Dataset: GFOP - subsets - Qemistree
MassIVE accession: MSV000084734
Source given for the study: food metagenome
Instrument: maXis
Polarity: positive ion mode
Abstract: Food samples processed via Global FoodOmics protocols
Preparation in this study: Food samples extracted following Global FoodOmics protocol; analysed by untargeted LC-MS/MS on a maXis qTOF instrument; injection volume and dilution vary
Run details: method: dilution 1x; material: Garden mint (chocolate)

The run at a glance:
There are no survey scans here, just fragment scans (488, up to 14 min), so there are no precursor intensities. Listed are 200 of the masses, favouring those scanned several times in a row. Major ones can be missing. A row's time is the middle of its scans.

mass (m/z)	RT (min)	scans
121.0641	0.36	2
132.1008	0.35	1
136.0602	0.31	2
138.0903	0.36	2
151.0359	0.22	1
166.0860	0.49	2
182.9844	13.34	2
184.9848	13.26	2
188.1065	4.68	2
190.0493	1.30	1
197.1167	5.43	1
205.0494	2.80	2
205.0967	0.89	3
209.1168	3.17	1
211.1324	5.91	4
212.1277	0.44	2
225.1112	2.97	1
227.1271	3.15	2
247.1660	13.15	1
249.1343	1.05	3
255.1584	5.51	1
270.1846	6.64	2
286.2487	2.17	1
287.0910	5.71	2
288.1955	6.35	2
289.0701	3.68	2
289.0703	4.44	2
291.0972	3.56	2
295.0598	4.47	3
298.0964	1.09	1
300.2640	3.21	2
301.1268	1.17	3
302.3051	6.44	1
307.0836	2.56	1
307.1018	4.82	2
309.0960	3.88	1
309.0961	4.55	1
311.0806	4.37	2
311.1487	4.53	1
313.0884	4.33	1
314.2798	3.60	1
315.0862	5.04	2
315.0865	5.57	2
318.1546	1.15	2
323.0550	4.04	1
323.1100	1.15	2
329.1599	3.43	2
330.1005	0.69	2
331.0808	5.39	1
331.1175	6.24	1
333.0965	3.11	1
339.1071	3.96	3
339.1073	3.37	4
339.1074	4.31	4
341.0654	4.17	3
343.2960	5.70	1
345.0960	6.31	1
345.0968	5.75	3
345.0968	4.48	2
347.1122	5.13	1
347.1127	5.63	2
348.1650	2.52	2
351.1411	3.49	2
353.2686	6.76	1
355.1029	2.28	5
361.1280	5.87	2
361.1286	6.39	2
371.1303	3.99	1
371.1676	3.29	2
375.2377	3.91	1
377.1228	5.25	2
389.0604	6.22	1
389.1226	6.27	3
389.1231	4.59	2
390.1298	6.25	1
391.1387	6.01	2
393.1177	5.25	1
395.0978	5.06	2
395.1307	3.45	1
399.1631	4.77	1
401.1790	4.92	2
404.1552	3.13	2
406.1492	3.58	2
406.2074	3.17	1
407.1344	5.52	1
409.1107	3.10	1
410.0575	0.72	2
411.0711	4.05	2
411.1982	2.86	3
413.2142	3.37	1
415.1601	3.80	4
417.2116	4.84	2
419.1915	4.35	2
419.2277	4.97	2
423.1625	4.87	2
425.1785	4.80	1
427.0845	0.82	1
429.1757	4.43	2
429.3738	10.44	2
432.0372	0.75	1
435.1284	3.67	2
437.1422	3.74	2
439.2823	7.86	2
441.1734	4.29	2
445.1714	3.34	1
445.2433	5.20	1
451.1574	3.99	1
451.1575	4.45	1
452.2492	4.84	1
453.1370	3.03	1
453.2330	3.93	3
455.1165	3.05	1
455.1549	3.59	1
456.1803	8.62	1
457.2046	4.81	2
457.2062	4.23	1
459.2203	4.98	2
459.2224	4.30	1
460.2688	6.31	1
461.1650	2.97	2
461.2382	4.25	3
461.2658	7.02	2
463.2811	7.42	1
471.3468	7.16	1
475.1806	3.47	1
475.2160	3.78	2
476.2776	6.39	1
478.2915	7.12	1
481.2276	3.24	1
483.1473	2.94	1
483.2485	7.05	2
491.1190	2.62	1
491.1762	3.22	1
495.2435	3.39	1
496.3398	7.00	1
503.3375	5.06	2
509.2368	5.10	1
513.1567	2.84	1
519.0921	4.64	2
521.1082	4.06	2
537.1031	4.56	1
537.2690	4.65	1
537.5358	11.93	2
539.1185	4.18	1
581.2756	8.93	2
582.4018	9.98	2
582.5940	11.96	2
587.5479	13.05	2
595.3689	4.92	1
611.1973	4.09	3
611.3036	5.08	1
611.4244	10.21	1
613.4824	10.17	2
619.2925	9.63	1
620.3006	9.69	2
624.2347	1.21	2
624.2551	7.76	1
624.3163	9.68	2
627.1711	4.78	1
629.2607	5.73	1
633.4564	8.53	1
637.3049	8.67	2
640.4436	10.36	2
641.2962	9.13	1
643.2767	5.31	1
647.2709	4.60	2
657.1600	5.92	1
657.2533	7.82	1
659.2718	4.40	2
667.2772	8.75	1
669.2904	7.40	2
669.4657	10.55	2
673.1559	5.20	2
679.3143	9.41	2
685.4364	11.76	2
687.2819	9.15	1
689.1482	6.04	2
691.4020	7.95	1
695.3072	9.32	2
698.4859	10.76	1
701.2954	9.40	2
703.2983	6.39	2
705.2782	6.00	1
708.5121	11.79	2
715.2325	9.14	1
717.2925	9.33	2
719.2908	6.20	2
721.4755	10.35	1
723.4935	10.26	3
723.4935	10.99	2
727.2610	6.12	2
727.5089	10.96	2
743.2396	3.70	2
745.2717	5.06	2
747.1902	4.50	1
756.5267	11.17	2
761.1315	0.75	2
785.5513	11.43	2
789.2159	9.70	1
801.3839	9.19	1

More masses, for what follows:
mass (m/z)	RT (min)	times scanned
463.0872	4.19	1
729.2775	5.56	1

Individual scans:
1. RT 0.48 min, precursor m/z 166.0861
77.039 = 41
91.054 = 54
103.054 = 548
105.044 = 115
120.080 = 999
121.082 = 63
Neutral formula C9H11NO2 ([M+H]+); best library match Phenylalanine, SMILES NC(Cc1ccccc1)C(=O)O.
Peaks:
91.054 = C7H7+ benzyl/tropylium
103.054 = C8H7+ (CH5NO2 lost)
120.080 = C8H10N+ phenylalanine immonium

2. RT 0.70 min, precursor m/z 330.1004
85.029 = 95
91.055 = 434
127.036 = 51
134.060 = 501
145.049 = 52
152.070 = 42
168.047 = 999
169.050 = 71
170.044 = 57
Tentatively Desulfobenzylglucosinolate, OCC1OC(SC(Cc2ccccc2)=NO)C(O)C(O)C1O (C14H19NO6S, [M+H]+).
Peaks:
85.029 = C4H5O2+
91.055 = C7H7+
134.060 = C8H8NO+
145.049 = C6H9O4+
152.070 = C8H10NO2+
168.047 = C8H10NOS+
170.044 = C7H8NO4+
Structure candidates for C14H19NO6S [M+H]+, most likely first:
Desulfobenzylglucosinolate, OCC1OC(SC(Cc2ccccc2)=NO)C(O)C(O)C1O (0.54)
none of these (0.46)

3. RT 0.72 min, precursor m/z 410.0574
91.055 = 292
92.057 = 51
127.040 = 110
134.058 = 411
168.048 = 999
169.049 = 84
Likely Benzyl glucosinolate, O=S(=O)(O)ON=C(Cc1ccccc1)SC1OC(CO)C(O)C(O)C1O or a close isomer (C14H19NO9S2, [M+H]+).
Peaks:
91.055 = C7H7+
127.040 = C9H5N+•
168.048 = C8H10NOS+
Structure candidates for C14H19NO9S2 [M+H]+, most likely first:
Benzyl glucosinolate, O=S(=O)(O)ON=C(Cc1ccccc1)SC1OC(CO)C(O)C(O)C1O (0.38)
O=S(=O)(O)ON=C(Cc1ccccc1)SC1OC(O)C(O)C(O)C1CO (0.05)
none of these (0.57)

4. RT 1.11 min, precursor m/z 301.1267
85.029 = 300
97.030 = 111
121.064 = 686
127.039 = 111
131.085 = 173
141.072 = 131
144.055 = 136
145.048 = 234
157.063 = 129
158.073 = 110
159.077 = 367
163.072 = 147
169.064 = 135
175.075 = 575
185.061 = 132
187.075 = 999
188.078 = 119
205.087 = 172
Likely Salidroside, OCC1OC(OCCc2ccc(O)cc2)C(O)C(O)C1O or a close isomer (C14H20O7, [M+H]+).
Peaks:
85.029 = C4H5O2+
121.064 = C8H9O+
127.039 = C6H7O3+
131.085 = C10H11+
145.048 = C6H9O4+
169.064 = C12H9O+
175.075 = C11H11O2+
187.075 = C12H11O2+
Structure candidates for C14H20O7 [M+H]+, most likely first:
Salidroside, OCC1OC(OCCc2ccc(O)cc2)C(O)C(O)C1O (0.32)
OCC1OC(OCCc2cccc(O)c2)C(O)C(O)C1O (0.05)
OCC1OCC(O)(OCCc2ccc(O)cc2)C(O)C1O (0.04)
OCC1OC(O)C(OCCc2ccc(O)cc2)C(O)C1O (0.03)
none of these (0.56)

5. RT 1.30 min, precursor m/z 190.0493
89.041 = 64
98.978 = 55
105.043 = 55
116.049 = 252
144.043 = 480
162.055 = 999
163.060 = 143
Likely Kynurenic acid, O=C(O)c1cc(=O)c2ccccc2[nH]1 (C10H7NO3, [M+H]+). Likely class: Quinolines and derivatives.
Peaks:
116.049 = C8H6N+ (C2H2O3 lost)
144.043 = C9H6NO+ (CH2O2 lost)
162.055 = C9H8NO2+ (CO lost)
Structure candidates for C10H7NO3 [M+H]+, most likely first:
Kynurenic acid, O=C(O)c1cc(=O)c2ccccc2[nH]1 (0.79)
8-hydroxy-2-quinolinecarboxylic acid, O=C(O)c1ccc2cccc(O)c2n1 (0.05)
none of these (0.16)

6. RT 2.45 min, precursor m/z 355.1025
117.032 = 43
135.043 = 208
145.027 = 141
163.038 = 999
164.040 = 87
[M+H]+ of Chlorogenic Acid (C16H18O9); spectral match. O(C(=O)C=Cc1ccc(O)c(O)c1)C1CC(O)(C(=O)O)CC(O)C1O Could also be Cryptochlorogenic acid (O=C(C=Cc1ccc(O)c(O)c1)OC1C(O)CC(O)(C(=O)O)CC1O).
Peaks:
135.043 = C8H7O2+
145.027 = C9H5O2+
163.038 = C9H7O3+

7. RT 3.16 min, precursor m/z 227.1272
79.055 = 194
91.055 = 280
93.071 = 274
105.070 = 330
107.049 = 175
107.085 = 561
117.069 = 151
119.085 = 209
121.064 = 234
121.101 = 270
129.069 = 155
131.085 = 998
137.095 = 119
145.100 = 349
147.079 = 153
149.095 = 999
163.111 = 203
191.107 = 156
Putatively 12-hydroxyjasmonic acid (C12H18O4, [M+H]+): O=C(O)CC1CCC(=O)C1CC=CCCO.
Peaks:
91.055 = C7H7+
93.071 = C7H9+
105.070 = C8H9+
107.049 = C7H7O+
107.085 = C8H11+
117.069 = C9H9+
119.085 = C9H11+
121.064 = C8H9O+
121.101 = C9H13+
129.069 = C10H9+
131.085 = C10H11+
137.095 = C9H13O+ (C3H6O3 lost)
145.100 = C11H13+
147.079 = C10H11O+
149.095 = C10H13O+ (C2H6O3 lost)
163.111 = C11H15O+ (CH2O2 + H2O lost)
191.107 = C12H15O2+ (2 H2O lost)

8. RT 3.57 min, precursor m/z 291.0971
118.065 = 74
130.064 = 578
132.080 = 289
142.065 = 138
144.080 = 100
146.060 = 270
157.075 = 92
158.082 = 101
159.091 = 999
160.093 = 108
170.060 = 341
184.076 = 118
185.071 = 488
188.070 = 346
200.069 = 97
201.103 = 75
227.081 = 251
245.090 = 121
Tentatively Malonyltryptophan, O=C(O)CC(=O)NC(Cc1c[nH]c2ccccc12)C(=O)O (C14H14N2O5, [M+H]+). Likely class: Carboxylic acids and derivatives.
Peaks:
118.065 = C8H8N+
130.064 = C9H8N+
132.080 = C9H10N+
142.065 = C10H8N+
144.080 = C10H10N+
146.060 = C9H8NO+
157.075 = C10H9N2+
158.082 = C10H10N2+•
159.091 = C10H11N2+
170.060 = C11H8NO+
184.076 = C12H10NO+
185.071 = C11H9N2O+
188.070 = C11H10NO2+
200.069 = C12H10NO2+ (C2H5NO3 lost)
201.103 = C12H13N2O+ (C2H2O4 lost)
227.081 = C13H11N2O2+ (CH2O2 + H2O lost)
245.090 = C13H13N2O3+ (CH2O2 lost)
Structure candidates for C14H14N2O5 [M+H]+, most likely first:
Malonyltryptophan, O=C(O)CC(=O)NC(Cc1c[nH]c2ccccc12)C(=O)O (0.67)
none of these (0.33)

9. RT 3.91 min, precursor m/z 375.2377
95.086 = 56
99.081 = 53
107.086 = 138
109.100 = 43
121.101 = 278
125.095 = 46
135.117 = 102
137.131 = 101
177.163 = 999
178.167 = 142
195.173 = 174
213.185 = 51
[M+H]+ of C19H34O7; a weak lead is Tsangane L 3-glucoside, CC1=C(CCC(C)O)C(C)(C)CC(OC2OC(CO)C(O)C(O)C2O)C1 or something close to it.
Peaks:
95.086 = C7H11+
99.081 = C6H11O+
107.086 = C8H11+
109.100 = C8H13+
121.101 = C9H13+
125.095 = C8H13O+
135.117 = C10H15+
137.131 = C10H17+
177.163 = C13H21+
195.173 = C13H23O+
213.185 = C13H25O2+
Structure candidates for C19H34O7 [M+H]+, most likely first:
Tsangane L 3-glucoside, CC1=C(CCC(C)O)C(C)(C)CC(OC2OC(CO)C(O)C(O)C2O)C1 (0.34)
CC1=C(CCC(C)OC2OC(CO)C(O)C(O)C2O)C(C)(C)CC(O)C1 (0.12)
none of these (0.54)

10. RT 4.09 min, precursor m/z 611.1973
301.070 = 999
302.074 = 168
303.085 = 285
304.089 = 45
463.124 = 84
Likely Hesperidin, COc1ccc(C2CC(=O)c3c(O)cc(OC4OC(COC5OC(C)C(O)C(O)C5O)C(O)C(O)C4O)cc3O2)cc1O or a close isomer (C28H34O15, [M+H]+).
Peaks:
301.070 = C16H13O6+
303.085 = C16H15O6+
463.124 = C22H23O11+
Structure candidates for C28H34O15 [M+H]+, most likely first:
Hesperidin, COc1ccc(C2CC(=O)c3c(O)cc(OC4OC(COC5OC(C)C(O)C(O)C5O)C(O)C(O)C4O)cc3O2)cc1O (0.39)
Neohesperidin, COc1ccc(C2CC(=O)c3c(O)cc(OC4OC(CO)C(O)C(O)C4OC4OC(C)C(O)C(O)C4O)cc3O2)cc1O (0.11)
none of these (0.50)

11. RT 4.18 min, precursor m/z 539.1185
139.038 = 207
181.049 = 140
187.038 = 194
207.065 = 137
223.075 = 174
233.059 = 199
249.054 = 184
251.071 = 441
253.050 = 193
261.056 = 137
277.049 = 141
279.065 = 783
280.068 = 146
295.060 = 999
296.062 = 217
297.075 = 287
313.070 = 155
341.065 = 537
[M+H]+ of C27H22O12: Lithospermic acid, O=C(C=Cc1ccc(O)c2c1C(C(=O)O)C(c1ccc(O)c(O)c1)O2)OC(Cc1ccc(O)c(O)c1)C(=O)O, or an isomer much like it.
Peaks:
139.038 = C7H7O3+
181.049 = C9H9O4+
187.038 = C11H7O3+
207.065 = C11H11O4+
223.075 = C15H11O2+
233.059 = C16H9O2+
249.054 = C16H9O3+
251.071 = C16H11O3+
253.050 = C15H9O4+
261.056 = C17H9O3+
277.049 = C17H9O4+
279.065 = C17H11O4+
295.060 = C17H11O5+
297.075 = C17H13O5+
313.070 = C17H13O6+
341.065 = C18H13O7+
Structure candidates for C27H22O12 [M+H]+, most likely first:
Lithospermic acid, O=C(C=Cc1ccc(O)c2c1C(C(=O)O)C(c1ccc(O)c(O)c1)O2)OC(Cc1ccc(O)c(O)c1)C(=O)O (0.19)
O=C(O)C=Cc1ccc(O)c2c1C(C(=O)OC(Cc1ccc(O)c(O)c1)C(=O)O)C(c1ccc(O)c(O)c1)O2 (0.11)
O=C(O)C=Cc1ccc(O)c(O)c1C(=Cc1ccc(O)c(O)c1)C(=O)OC(Cc1ccc(O)c(O)c1)C(=O)O (0.03)
none of these (0.67)

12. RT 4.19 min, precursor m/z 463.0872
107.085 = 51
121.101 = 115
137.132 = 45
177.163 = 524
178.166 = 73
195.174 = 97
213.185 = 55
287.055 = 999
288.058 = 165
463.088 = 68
Likely Luteolin 7-glucuronide, O=C(O)C1OC(Oc2cc(O)c3c(=O)cc(-c4ccc(O)c(O)c4)oc3c2)C(O)C(O)C1O or a close isomer (C21H18O12, [M+H]+).
Peaks:
107.085 = C8H11+
121.101 = C9H13+
287.055 = C15H11O6+
463.088 = C21H19O12+ (precursor)

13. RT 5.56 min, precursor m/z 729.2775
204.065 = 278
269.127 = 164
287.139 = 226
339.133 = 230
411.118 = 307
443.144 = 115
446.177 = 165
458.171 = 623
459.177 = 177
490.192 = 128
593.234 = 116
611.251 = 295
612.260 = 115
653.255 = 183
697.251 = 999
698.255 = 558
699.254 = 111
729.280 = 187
C38H40N4O11, [M+H]+: Sao-PxB or an isomer (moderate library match). C=CC1=C(C)C(=Cc2[nH]c(C3c4[nH]c(Cc5[nH]c(C=O)c(C)c5CCOC(=O)CC(=O)O)c(C)c4C(=O)C3C(=O)OC)c(CCC(=O)O)c2C)NC1=O.
Peaks:
204.065 = C11H10NO3+
269.127 = C16H17N2O2+
287.139 = C16H19N2O3+
339.133 = C19H19N2O4+
443.144 = C22H23N2O8+
697.251 = C37H37N4O10+ (CH4O lost)
729.280 = C38H41N4O11+ (precursor)

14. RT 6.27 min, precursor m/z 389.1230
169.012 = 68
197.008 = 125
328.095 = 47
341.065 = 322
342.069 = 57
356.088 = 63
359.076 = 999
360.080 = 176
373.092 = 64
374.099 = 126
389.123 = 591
5-Demethylnobiletin, C20H20O8, [M+H]+, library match (level 2). SMILES COc1ccc(-c2cc(=O)c3c(O)c(OC)c(OC)c(OC)c3o2)cc1OC.
Peaks:
169.012 = C7H5O5+
197.008 = C8H5O6+
341.065 = C18H13O7+
359.076 = C18H15O8+ (C2H6 lost)
373.092 = C19H17O8+ (CH4 lost)
374.099 = C19H18O8+•
389.123 = C20H21O8+ (precursor)

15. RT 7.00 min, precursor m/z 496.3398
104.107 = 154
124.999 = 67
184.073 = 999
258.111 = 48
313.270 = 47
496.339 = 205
[M+H]+ of LPC 16:0, C24H50NO7P (rule-based lipid annotation).
Peaks:
104.107 = C5H14NO+
124.999 = C2H6O4P+
184.073 = C5H15NO4P+
496.339 = C24H51NO7P+ (precursor)

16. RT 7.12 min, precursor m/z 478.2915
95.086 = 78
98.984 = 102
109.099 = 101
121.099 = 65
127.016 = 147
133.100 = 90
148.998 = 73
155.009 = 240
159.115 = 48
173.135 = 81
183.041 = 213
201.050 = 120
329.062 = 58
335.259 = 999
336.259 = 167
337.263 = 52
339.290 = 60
[M+NH4]+ of C23H41O7P; a weak lead is CCC=CCC=CCC=CCCCCCCCC(=O)OCC(O)COP(=O)(O)OCC or something close to it.
Peaks:
95.086 = C7H11+
98.984 = H4O4P+
127.016 = C2H8O4P+
133.100 = C10H13+
155.009 = C3H8O5P+
183.041 = C5H12O5P+
201.050 = C5H14O6P+
335.259 = C21H35O3+
339.290 = C21H39O3+

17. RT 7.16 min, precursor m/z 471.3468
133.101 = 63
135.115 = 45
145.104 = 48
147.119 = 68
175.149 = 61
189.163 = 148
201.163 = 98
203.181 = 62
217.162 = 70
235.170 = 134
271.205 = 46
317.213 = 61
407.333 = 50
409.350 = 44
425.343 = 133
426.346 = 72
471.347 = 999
Tentatively enoxolone, CC1(C(=O)O)CCC2(C)CCC3(C)C(=CC(=O)C4C5(C)CCC(O)C(C)(C)C5CCC43C)C2C1 (C30H46O4, [M+H]+).
Peaks:
133.101 = C10H13+
189.163 = C14H21+
201.163 = C15H21+
235.170 = C15H23O2+
271.205 = C19H27O+
425.343 = C29H45O2+ (CH2O2 lost)
426.346 = C29H46O2+•
471.347 = C30H47O4+ (precursor)
Structure candidates for C30H46O4 [M+H]+, most likely first:
enoxolone, CC1(C(=O)O)CCC2(C)CCC3(C)C(=CC(=O)C4C5(C)CCC(O)C(C)(C)C5CCC43C)C2C1 (0.56)
Obtusilin, CC1CCC2(C(=O)O)CCC3(C)C(=CC(=O)C4C5(C)CCC(O)C(C)(C)C5CCC43C)C2C1C (0.07)
CC1(C)CCC2(C(=O)O)CCC3(C)C(=CC(=O)C4C5(C)CCC(O)C(C)(C)C5CCC43C)C2C1 (0.05)
none of these (0.32)

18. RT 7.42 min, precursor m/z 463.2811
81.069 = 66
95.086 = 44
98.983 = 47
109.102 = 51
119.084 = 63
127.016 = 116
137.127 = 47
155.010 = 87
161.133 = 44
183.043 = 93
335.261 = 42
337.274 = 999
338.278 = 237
[M+H]+ of C23H43O7P; a weak lead is CCCCCC=CCC=CCCCCCCCC(=O)OCC(O)COP(=O)(O)OCC or something close to it.
Peaks:
81.069 = C6H9+
95.086 = C7H11+
98.983 = H4O4P+
109.102 = C8H13+
119.084 = C9H11+
127.016 = C2H8O4P+
155.010 = C3H8O5P+
161.133 = C12H17+
183.043 = C12H7O2+
337.274 = C21H37O3+
Structure candidates for C23H43O7P [M+H]+, most likely first:
CCCCCC=CCC=CCCCCCCCC(=O)OCC(O)COP(=O)(O)OCC (0.41)
CCCCCC=CCC=CCCCCCCCC(=O)OC(CO)COP(=O)(O)OCC (in silico) (0.05)
none of these (0.54)

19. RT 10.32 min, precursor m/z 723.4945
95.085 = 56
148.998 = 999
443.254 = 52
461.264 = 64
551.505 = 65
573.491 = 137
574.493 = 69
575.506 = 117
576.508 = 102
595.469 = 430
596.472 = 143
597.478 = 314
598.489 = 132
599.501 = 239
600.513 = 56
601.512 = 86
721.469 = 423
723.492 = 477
[M+Na]+ of C39H73O8P; a weak lead is CCCCCC=CCC=CCCCCCCCC(=O)OCC(COP(=O)(O)OCC)OC(=O)CCCCCCCCCCCCCCC or something close to it. This ion alone may not settle the call.
Peaks:
95.085 = C7H11+
148.998 = C2H7NaO4P+
551.505 = C35H67O4+
598.489 = C37H67NaO4+•
599.501 = C37H68NaO4+
601.512 = C37H70NaO4+
723.492 = C39H73NaO8P+ (precursor)

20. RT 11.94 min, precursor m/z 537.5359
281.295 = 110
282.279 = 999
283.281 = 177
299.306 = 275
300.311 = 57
[M+H]+ of C34H68N2O2; a weak lead is N-[2-(hexadecanoylamino)ethyl]hexadecanamide, CCCCCCCCCCCCCCCC(=O)NCCNC(=O)CCCCCCCCCCCCCCC or something close to it. Likely class: Fatty Acyls.
Peaks:
281.295 = C18H37N2+
282.279 = C18H36NO+
299.306 = C18H39N2O+

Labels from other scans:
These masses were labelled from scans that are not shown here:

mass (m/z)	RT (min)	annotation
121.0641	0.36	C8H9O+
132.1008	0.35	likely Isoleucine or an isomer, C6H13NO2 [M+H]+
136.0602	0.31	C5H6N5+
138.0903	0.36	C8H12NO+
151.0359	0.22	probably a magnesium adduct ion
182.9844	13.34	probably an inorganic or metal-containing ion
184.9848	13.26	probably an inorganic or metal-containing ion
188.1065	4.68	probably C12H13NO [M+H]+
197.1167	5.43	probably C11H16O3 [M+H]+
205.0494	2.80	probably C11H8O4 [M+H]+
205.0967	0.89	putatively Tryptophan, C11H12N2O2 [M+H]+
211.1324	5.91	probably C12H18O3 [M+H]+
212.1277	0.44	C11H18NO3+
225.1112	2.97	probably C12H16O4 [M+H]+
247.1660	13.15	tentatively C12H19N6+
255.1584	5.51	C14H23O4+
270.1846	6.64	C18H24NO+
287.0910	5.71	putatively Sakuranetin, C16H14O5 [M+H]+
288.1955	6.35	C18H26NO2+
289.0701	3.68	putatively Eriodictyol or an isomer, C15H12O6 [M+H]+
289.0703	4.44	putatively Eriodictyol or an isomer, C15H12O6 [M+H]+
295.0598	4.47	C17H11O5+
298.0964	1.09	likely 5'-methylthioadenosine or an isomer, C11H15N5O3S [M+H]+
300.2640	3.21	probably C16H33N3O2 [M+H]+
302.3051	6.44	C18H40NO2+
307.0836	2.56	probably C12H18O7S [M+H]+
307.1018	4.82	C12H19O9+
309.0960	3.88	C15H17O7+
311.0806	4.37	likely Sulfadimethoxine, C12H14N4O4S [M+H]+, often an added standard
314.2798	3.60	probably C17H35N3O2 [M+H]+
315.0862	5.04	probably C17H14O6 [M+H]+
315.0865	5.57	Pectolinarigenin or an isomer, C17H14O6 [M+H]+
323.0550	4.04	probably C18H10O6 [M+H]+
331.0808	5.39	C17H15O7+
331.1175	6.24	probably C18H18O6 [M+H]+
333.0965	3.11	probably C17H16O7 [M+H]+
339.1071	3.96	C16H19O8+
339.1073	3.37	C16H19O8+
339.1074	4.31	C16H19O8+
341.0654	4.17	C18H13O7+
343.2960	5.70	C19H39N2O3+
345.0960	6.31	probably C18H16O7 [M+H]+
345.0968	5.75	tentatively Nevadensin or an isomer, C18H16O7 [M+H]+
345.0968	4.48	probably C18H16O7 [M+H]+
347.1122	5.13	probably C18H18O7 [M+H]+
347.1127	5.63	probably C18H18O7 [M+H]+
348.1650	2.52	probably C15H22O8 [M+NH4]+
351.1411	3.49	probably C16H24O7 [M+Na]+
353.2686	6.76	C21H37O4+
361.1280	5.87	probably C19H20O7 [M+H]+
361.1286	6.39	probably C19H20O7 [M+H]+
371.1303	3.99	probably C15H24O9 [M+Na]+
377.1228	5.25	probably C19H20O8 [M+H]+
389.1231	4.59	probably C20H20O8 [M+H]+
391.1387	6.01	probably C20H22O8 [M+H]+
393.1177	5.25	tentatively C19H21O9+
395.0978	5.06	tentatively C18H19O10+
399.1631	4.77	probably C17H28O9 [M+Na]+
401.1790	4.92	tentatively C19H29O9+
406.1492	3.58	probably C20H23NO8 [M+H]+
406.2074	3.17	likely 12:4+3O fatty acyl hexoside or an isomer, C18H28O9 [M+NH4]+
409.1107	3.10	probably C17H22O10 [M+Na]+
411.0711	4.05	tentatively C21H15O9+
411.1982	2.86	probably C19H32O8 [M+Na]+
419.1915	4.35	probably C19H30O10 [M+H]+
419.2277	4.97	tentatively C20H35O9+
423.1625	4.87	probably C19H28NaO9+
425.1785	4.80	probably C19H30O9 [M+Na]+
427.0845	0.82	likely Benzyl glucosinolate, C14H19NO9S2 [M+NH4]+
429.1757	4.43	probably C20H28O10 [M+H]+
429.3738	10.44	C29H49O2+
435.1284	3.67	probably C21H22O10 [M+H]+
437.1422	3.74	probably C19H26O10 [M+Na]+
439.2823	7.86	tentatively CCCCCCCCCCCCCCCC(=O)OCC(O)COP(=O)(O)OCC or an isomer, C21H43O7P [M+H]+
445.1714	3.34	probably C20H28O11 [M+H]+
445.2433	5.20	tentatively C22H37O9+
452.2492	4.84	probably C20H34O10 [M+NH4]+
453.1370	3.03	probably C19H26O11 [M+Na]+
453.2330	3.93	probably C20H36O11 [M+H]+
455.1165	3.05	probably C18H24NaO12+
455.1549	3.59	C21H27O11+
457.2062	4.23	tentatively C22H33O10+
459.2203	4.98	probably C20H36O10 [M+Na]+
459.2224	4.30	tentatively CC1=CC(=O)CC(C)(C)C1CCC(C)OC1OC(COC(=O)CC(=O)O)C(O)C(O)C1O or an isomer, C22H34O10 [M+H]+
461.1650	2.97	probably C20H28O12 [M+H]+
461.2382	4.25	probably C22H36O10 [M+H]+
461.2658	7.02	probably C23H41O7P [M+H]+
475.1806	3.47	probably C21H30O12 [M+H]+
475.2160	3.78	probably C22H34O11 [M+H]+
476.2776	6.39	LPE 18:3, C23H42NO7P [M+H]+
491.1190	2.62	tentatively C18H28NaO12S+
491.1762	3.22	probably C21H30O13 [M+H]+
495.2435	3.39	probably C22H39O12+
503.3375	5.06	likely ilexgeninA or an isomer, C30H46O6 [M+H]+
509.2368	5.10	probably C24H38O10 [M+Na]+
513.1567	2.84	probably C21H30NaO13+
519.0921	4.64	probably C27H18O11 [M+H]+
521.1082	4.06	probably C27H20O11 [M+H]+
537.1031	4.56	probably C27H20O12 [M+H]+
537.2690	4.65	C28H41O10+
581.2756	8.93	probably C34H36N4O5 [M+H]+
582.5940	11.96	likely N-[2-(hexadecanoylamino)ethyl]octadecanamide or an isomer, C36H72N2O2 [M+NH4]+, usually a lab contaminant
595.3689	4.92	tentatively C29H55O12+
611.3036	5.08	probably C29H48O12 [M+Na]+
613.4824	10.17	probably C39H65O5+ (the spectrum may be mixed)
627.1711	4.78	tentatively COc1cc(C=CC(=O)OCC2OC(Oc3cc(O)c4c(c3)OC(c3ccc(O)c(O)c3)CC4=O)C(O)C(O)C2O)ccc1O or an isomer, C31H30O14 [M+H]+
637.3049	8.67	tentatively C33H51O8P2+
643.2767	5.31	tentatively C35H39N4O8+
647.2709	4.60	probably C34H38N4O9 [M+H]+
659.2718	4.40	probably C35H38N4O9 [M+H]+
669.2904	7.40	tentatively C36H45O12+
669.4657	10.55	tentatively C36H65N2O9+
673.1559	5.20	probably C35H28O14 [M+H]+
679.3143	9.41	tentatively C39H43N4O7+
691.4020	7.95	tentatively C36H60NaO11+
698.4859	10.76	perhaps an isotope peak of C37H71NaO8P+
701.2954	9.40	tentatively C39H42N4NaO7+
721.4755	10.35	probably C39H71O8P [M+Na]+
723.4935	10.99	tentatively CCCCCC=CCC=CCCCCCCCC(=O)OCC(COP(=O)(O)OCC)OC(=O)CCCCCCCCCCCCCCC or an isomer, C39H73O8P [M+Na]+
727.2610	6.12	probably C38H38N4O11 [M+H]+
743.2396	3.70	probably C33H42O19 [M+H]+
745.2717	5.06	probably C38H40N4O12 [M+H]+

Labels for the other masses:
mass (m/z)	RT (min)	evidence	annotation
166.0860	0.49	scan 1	putatively Phenylalanine, C9H11NO2 [M+H]+
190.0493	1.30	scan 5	likely Kynurenic acid, C10H7NO3 [M+H]+
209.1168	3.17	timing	probably [M+H-H2O]+ of the molecule that gives 227.1271 (putatively 12-hydroxyjasmonic acid)
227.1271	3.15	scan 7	putatively 12-hydroxyjasmonic acid, C12H18O4 [M+H]+
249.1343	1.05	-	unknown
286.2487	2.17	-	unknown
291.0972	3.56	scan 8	tentatively Malonyltryptophan, C14H14N2O5 [M+H]+
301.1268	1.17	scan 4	likely Salidroside or an isomer, C14H20O7 [M+H]+
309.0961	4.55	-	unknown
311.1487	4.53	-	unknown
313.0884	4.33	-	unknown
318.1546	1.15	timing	probably [M+NH4]+ of the molecule that gives 301.1268 (likely Salidroside or an isomer)
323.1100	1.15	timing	probably [M+Na]+ of the molecule that gives 301.1268 (likely Salidroside or an isomer)
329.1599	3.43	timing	probably [M+H]+ of the molecule that gives 351.1411 (C16H24O7)
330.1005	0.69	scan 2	tentatively Desulfobenzylglucosinolate, C14H19NO6S [M+H]+
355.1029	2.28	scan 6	putatively Chlorogenic Acid or an isomer, C16H18O9 [M+H]+
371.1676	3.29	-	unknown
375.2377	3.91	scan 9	tentatively Tsangane L 3-glucoside or an isomer, C19H34O7 [M+H]+
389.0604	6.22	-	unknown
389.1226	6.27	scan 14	putatively 5-Demethylnobiletin, C20H20O8 [M+H]+
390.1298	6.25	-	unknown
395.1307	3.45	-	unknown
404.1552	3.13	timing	probably [M+NH4]+ of the molecule that gives 409.1107 (C17H22O10)
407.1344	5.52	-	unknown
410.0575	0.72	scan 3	likely Benzyl glucosinolate or an isomer, C14H19NO9S2 [M+H]+
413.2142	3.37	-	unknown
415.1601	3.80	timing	probably [M+H]+ of the molecule that gives 437.1422 (C19H26O10)
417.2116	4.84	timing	probably [M+H-H2O]+ of the molecule that gives 452.2492 (C20H34O10)
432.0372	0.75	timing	probably [M+Na]+ of the molecule that gives 410.0575 (likely Benzyl glucosinolate or an isomer)
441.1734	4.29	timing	probably [M+Na]+ of the molecule that gives 419.1915 (C19H30O10)
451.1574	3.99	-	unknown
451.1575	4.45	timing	probably [M+Na]+ of the molecule that gives 429.1757 (C20H28O10)
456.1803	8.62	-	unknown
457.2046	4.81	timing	probably [M+Na]+ of the molecule that gives 452.2492 (C20H34O10)
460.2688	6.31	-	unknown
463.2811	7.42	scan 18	tentatively CCCCCC=CCC=CCCCCCCCC(=O)OCC(O)COP(=O)(O)OCC or an isomer, C23H43O7P [M+H]+
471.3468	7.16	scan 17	tentatively enoxolone, C30H46O4 [M+H]+
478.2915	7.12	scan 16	tentatively CCC=CCC=CCC=CCCCCCCCC(=O)OCC(O)COP(=O)(O)OCC or an isomer, C23H41O7P [M+NH4]+
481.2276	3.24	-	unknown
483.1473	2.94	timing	probably [M+Na]+ of the molecule that gives 461.1650 (C20H28O12)
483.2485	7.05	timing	probably [M+Na]+ of the molecule that gives 478.2915 (tentatively CCC=CCC=CCC=CCCCCCCCC(=O)OCC(O)COP(=O)(O)OCC or an isomer)
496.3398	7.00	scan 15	LPC 16:0, C24H50NO7P [M+H]+
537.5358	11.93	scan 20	tentatively N-[2-(hexadecanoylamino)ethyl]hexadecanamide or an isomer, C34H68N2O2 [M+H]+, usually a lab contaminant
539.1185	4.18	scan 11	Lithospermic acid or an isomer, C27H22O12 [M+H]+
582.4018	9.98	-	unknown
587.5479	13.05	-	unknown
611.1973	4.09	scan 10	likely Hesperidin or an isomer, C28H34O15 [M+H]+
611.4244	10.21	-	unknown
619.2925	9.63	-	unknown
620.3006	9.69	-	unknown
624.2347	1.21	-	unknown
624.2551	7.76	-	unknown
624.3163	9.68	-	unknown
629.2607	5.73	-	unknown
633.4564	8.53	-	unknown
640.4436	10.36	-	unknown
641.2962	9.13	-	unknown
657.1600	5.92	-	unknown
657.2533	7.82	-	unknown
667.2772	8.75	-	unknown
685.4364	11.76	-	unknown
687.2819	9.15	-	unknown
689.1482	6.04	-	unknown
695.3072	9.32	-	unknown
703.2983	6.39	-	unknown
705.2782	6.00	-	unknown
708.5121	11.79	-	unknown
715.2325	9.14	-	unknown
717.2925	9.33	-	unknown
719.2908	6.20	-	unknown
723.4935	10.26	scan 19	tentatively CCCCCC=CCC=CCCCCCCCC(=O)OCC(COP(=O)(O)OCC)OC(=O)CCCCCCCCCCCCCCC or an isomer, C39H73O8P [M+Na]+
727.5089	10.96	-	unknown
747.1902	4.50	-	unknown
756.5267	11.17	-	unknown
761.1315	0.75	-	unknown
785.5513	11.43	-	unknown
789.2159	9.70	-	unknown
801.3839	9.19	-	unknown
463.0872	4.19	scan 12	likely Luteolin 7-glucuronide or an isomer, C21H18O12 [M+H]+
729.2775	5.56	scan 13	tentatively Sao-PxB or an isomer, C38H40N4O11 [M+H]+

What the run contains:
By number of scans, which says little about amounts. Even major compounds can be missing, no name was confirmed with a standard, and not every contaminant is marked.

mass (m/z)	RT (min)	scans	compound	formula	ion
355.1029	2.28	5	putatively Chlorogenic Acid or an isomer	C16H18O9	[M+H]+
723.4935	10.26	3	tentatively CCCCCC=CCC=CCCCCCCCC(=O)OCC(COP(=O)(O)OCC)OC(=O)CCCCCCCCCCCCCCC or an isomer	C39H73O8P	[M+Na]+
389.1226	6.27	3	putatively 5-Demethylnobiletin	C20H20O8	[M+H]+
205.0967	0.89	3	putatively Tryptophan	C11H12N2O2	[M+H]+
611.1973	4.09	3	likely Hesperidin or an isomer	C28H34O15	[M+H]+
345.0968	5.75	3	tentatively Nevadensin or an isomer	C18H16O7	[M+H]+
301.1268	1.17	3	likely Salidroside or an isomer	C14H20O7	[M+H]+
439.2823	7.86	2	tentatively CCCCCCCCCCCCCCCC(=O)OCC(O)COP(=O)(O)OCC or an isomer	C21H43O7P	[M+H]+
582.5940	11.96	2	likely N-[2-(hexadecanoylamino)ethyl]octadecanamide or an isomer, usually a lab contaminant	C36H72N2O2	[M+NH4]+
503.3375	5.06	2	likely ilexgeninA or an isomer	C30H46O6	[M+H]+
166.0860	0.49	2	putatively Phenylalanine	C9H11NO2	[M+H]+
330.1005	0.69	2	tentatively Desulfobenzylglucosinolate	C14H19NO6S	[M+H]+
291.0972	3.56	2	tentatively Malonyltryptophan	C14H14N2O5	[M+H]+
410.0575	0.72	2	likely Benzyl glucosinolate or an isomer	C14H19NO9S2	[M+H]+
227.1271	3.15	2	putatively 12-hydroxyjasmonic acid	C12H18O4	[M+H]+
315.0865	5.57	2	Pectolinarigenin or an isomer	C17H14O6	[M+H]+
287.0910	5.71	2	putatively Sakuranetin	C16H14O5	[M+H]+
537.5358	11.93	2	tentatively N-[2-(hexadecanoylamino)ethyl]hexadecanamide or an isomer, usually a lab contaminant	C34H68N2O2	[M+H]+
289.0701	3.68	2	putatively Eriodictyol or an isomer	C15H12O6	[M+H]+
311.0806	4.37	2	likely Sulfadimethoxine, often an added standard	C12H14N4O4S	[M+H]+
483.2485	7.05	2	tentatively CCC=CCC=CCC=CCCCCCCCC(=O)OCC(O)COP(=O)(O)OCC or an isomer	C23H41O7P	probably [M+Na]+
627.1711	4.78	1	tentatively COc1cc(C=CC(=O)OCC2OC(Oc3cc(O)c4c(c3)OC(c3ccc(O)c(O)c3)CC4=O)C(O)C(O)C2O)ccc1O or an isomer	C31H30O14	[M+H]+
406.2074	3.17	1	likely 12:4+3O fatty acyl hexoside or an isomer	C18H28O9	[M+NH4]+
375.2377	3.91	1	tentatively Tsangane L 3-glucoside or an isomer	C19H34O7	[M+H]+
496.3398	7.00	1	LPC 16:0	C24H50NO7P	[M+H]+
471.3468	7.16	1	tentatively enoxolone	C30H46O4	[M+H]+
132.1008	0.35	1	likely Isoleucine or an isomer	C6H13NO2	[M+H]+
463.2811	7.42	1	tentatively CCCCCC=CCC=CCCCCCCCC(=O)OCC(O)COP(=O)(O)OCC or an isomer	C23H43O7P	[M+H]+
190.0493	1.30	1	likely Kynurenic acid	C10H7NO3	[M+H]+
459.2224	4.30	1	tentatively CC1=CC(=O)CC(C)(C)C1CCC(C)OC1OC(COC(=O)CC(=O)O)C(O)C(O)C1O or an isomer	C22H34O10	[M+H]+
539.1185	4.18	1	Lithospermic acid or an isomer	C27H22O12	[M+H]+
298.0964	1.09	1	likely 5'-methylthioadenosine or an isomer	C11H15N5O3S	[M+H]+
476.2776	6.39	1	LPE 18:3	C23H42NO7P	[M+H]+
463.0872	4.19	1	likely Luteolin 7-glucuronide or an isomer	C21H18O12	[M+H]+
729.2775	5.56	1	tentatively Sao-PxB or an isomer	C38H40N4O11	[M+H]+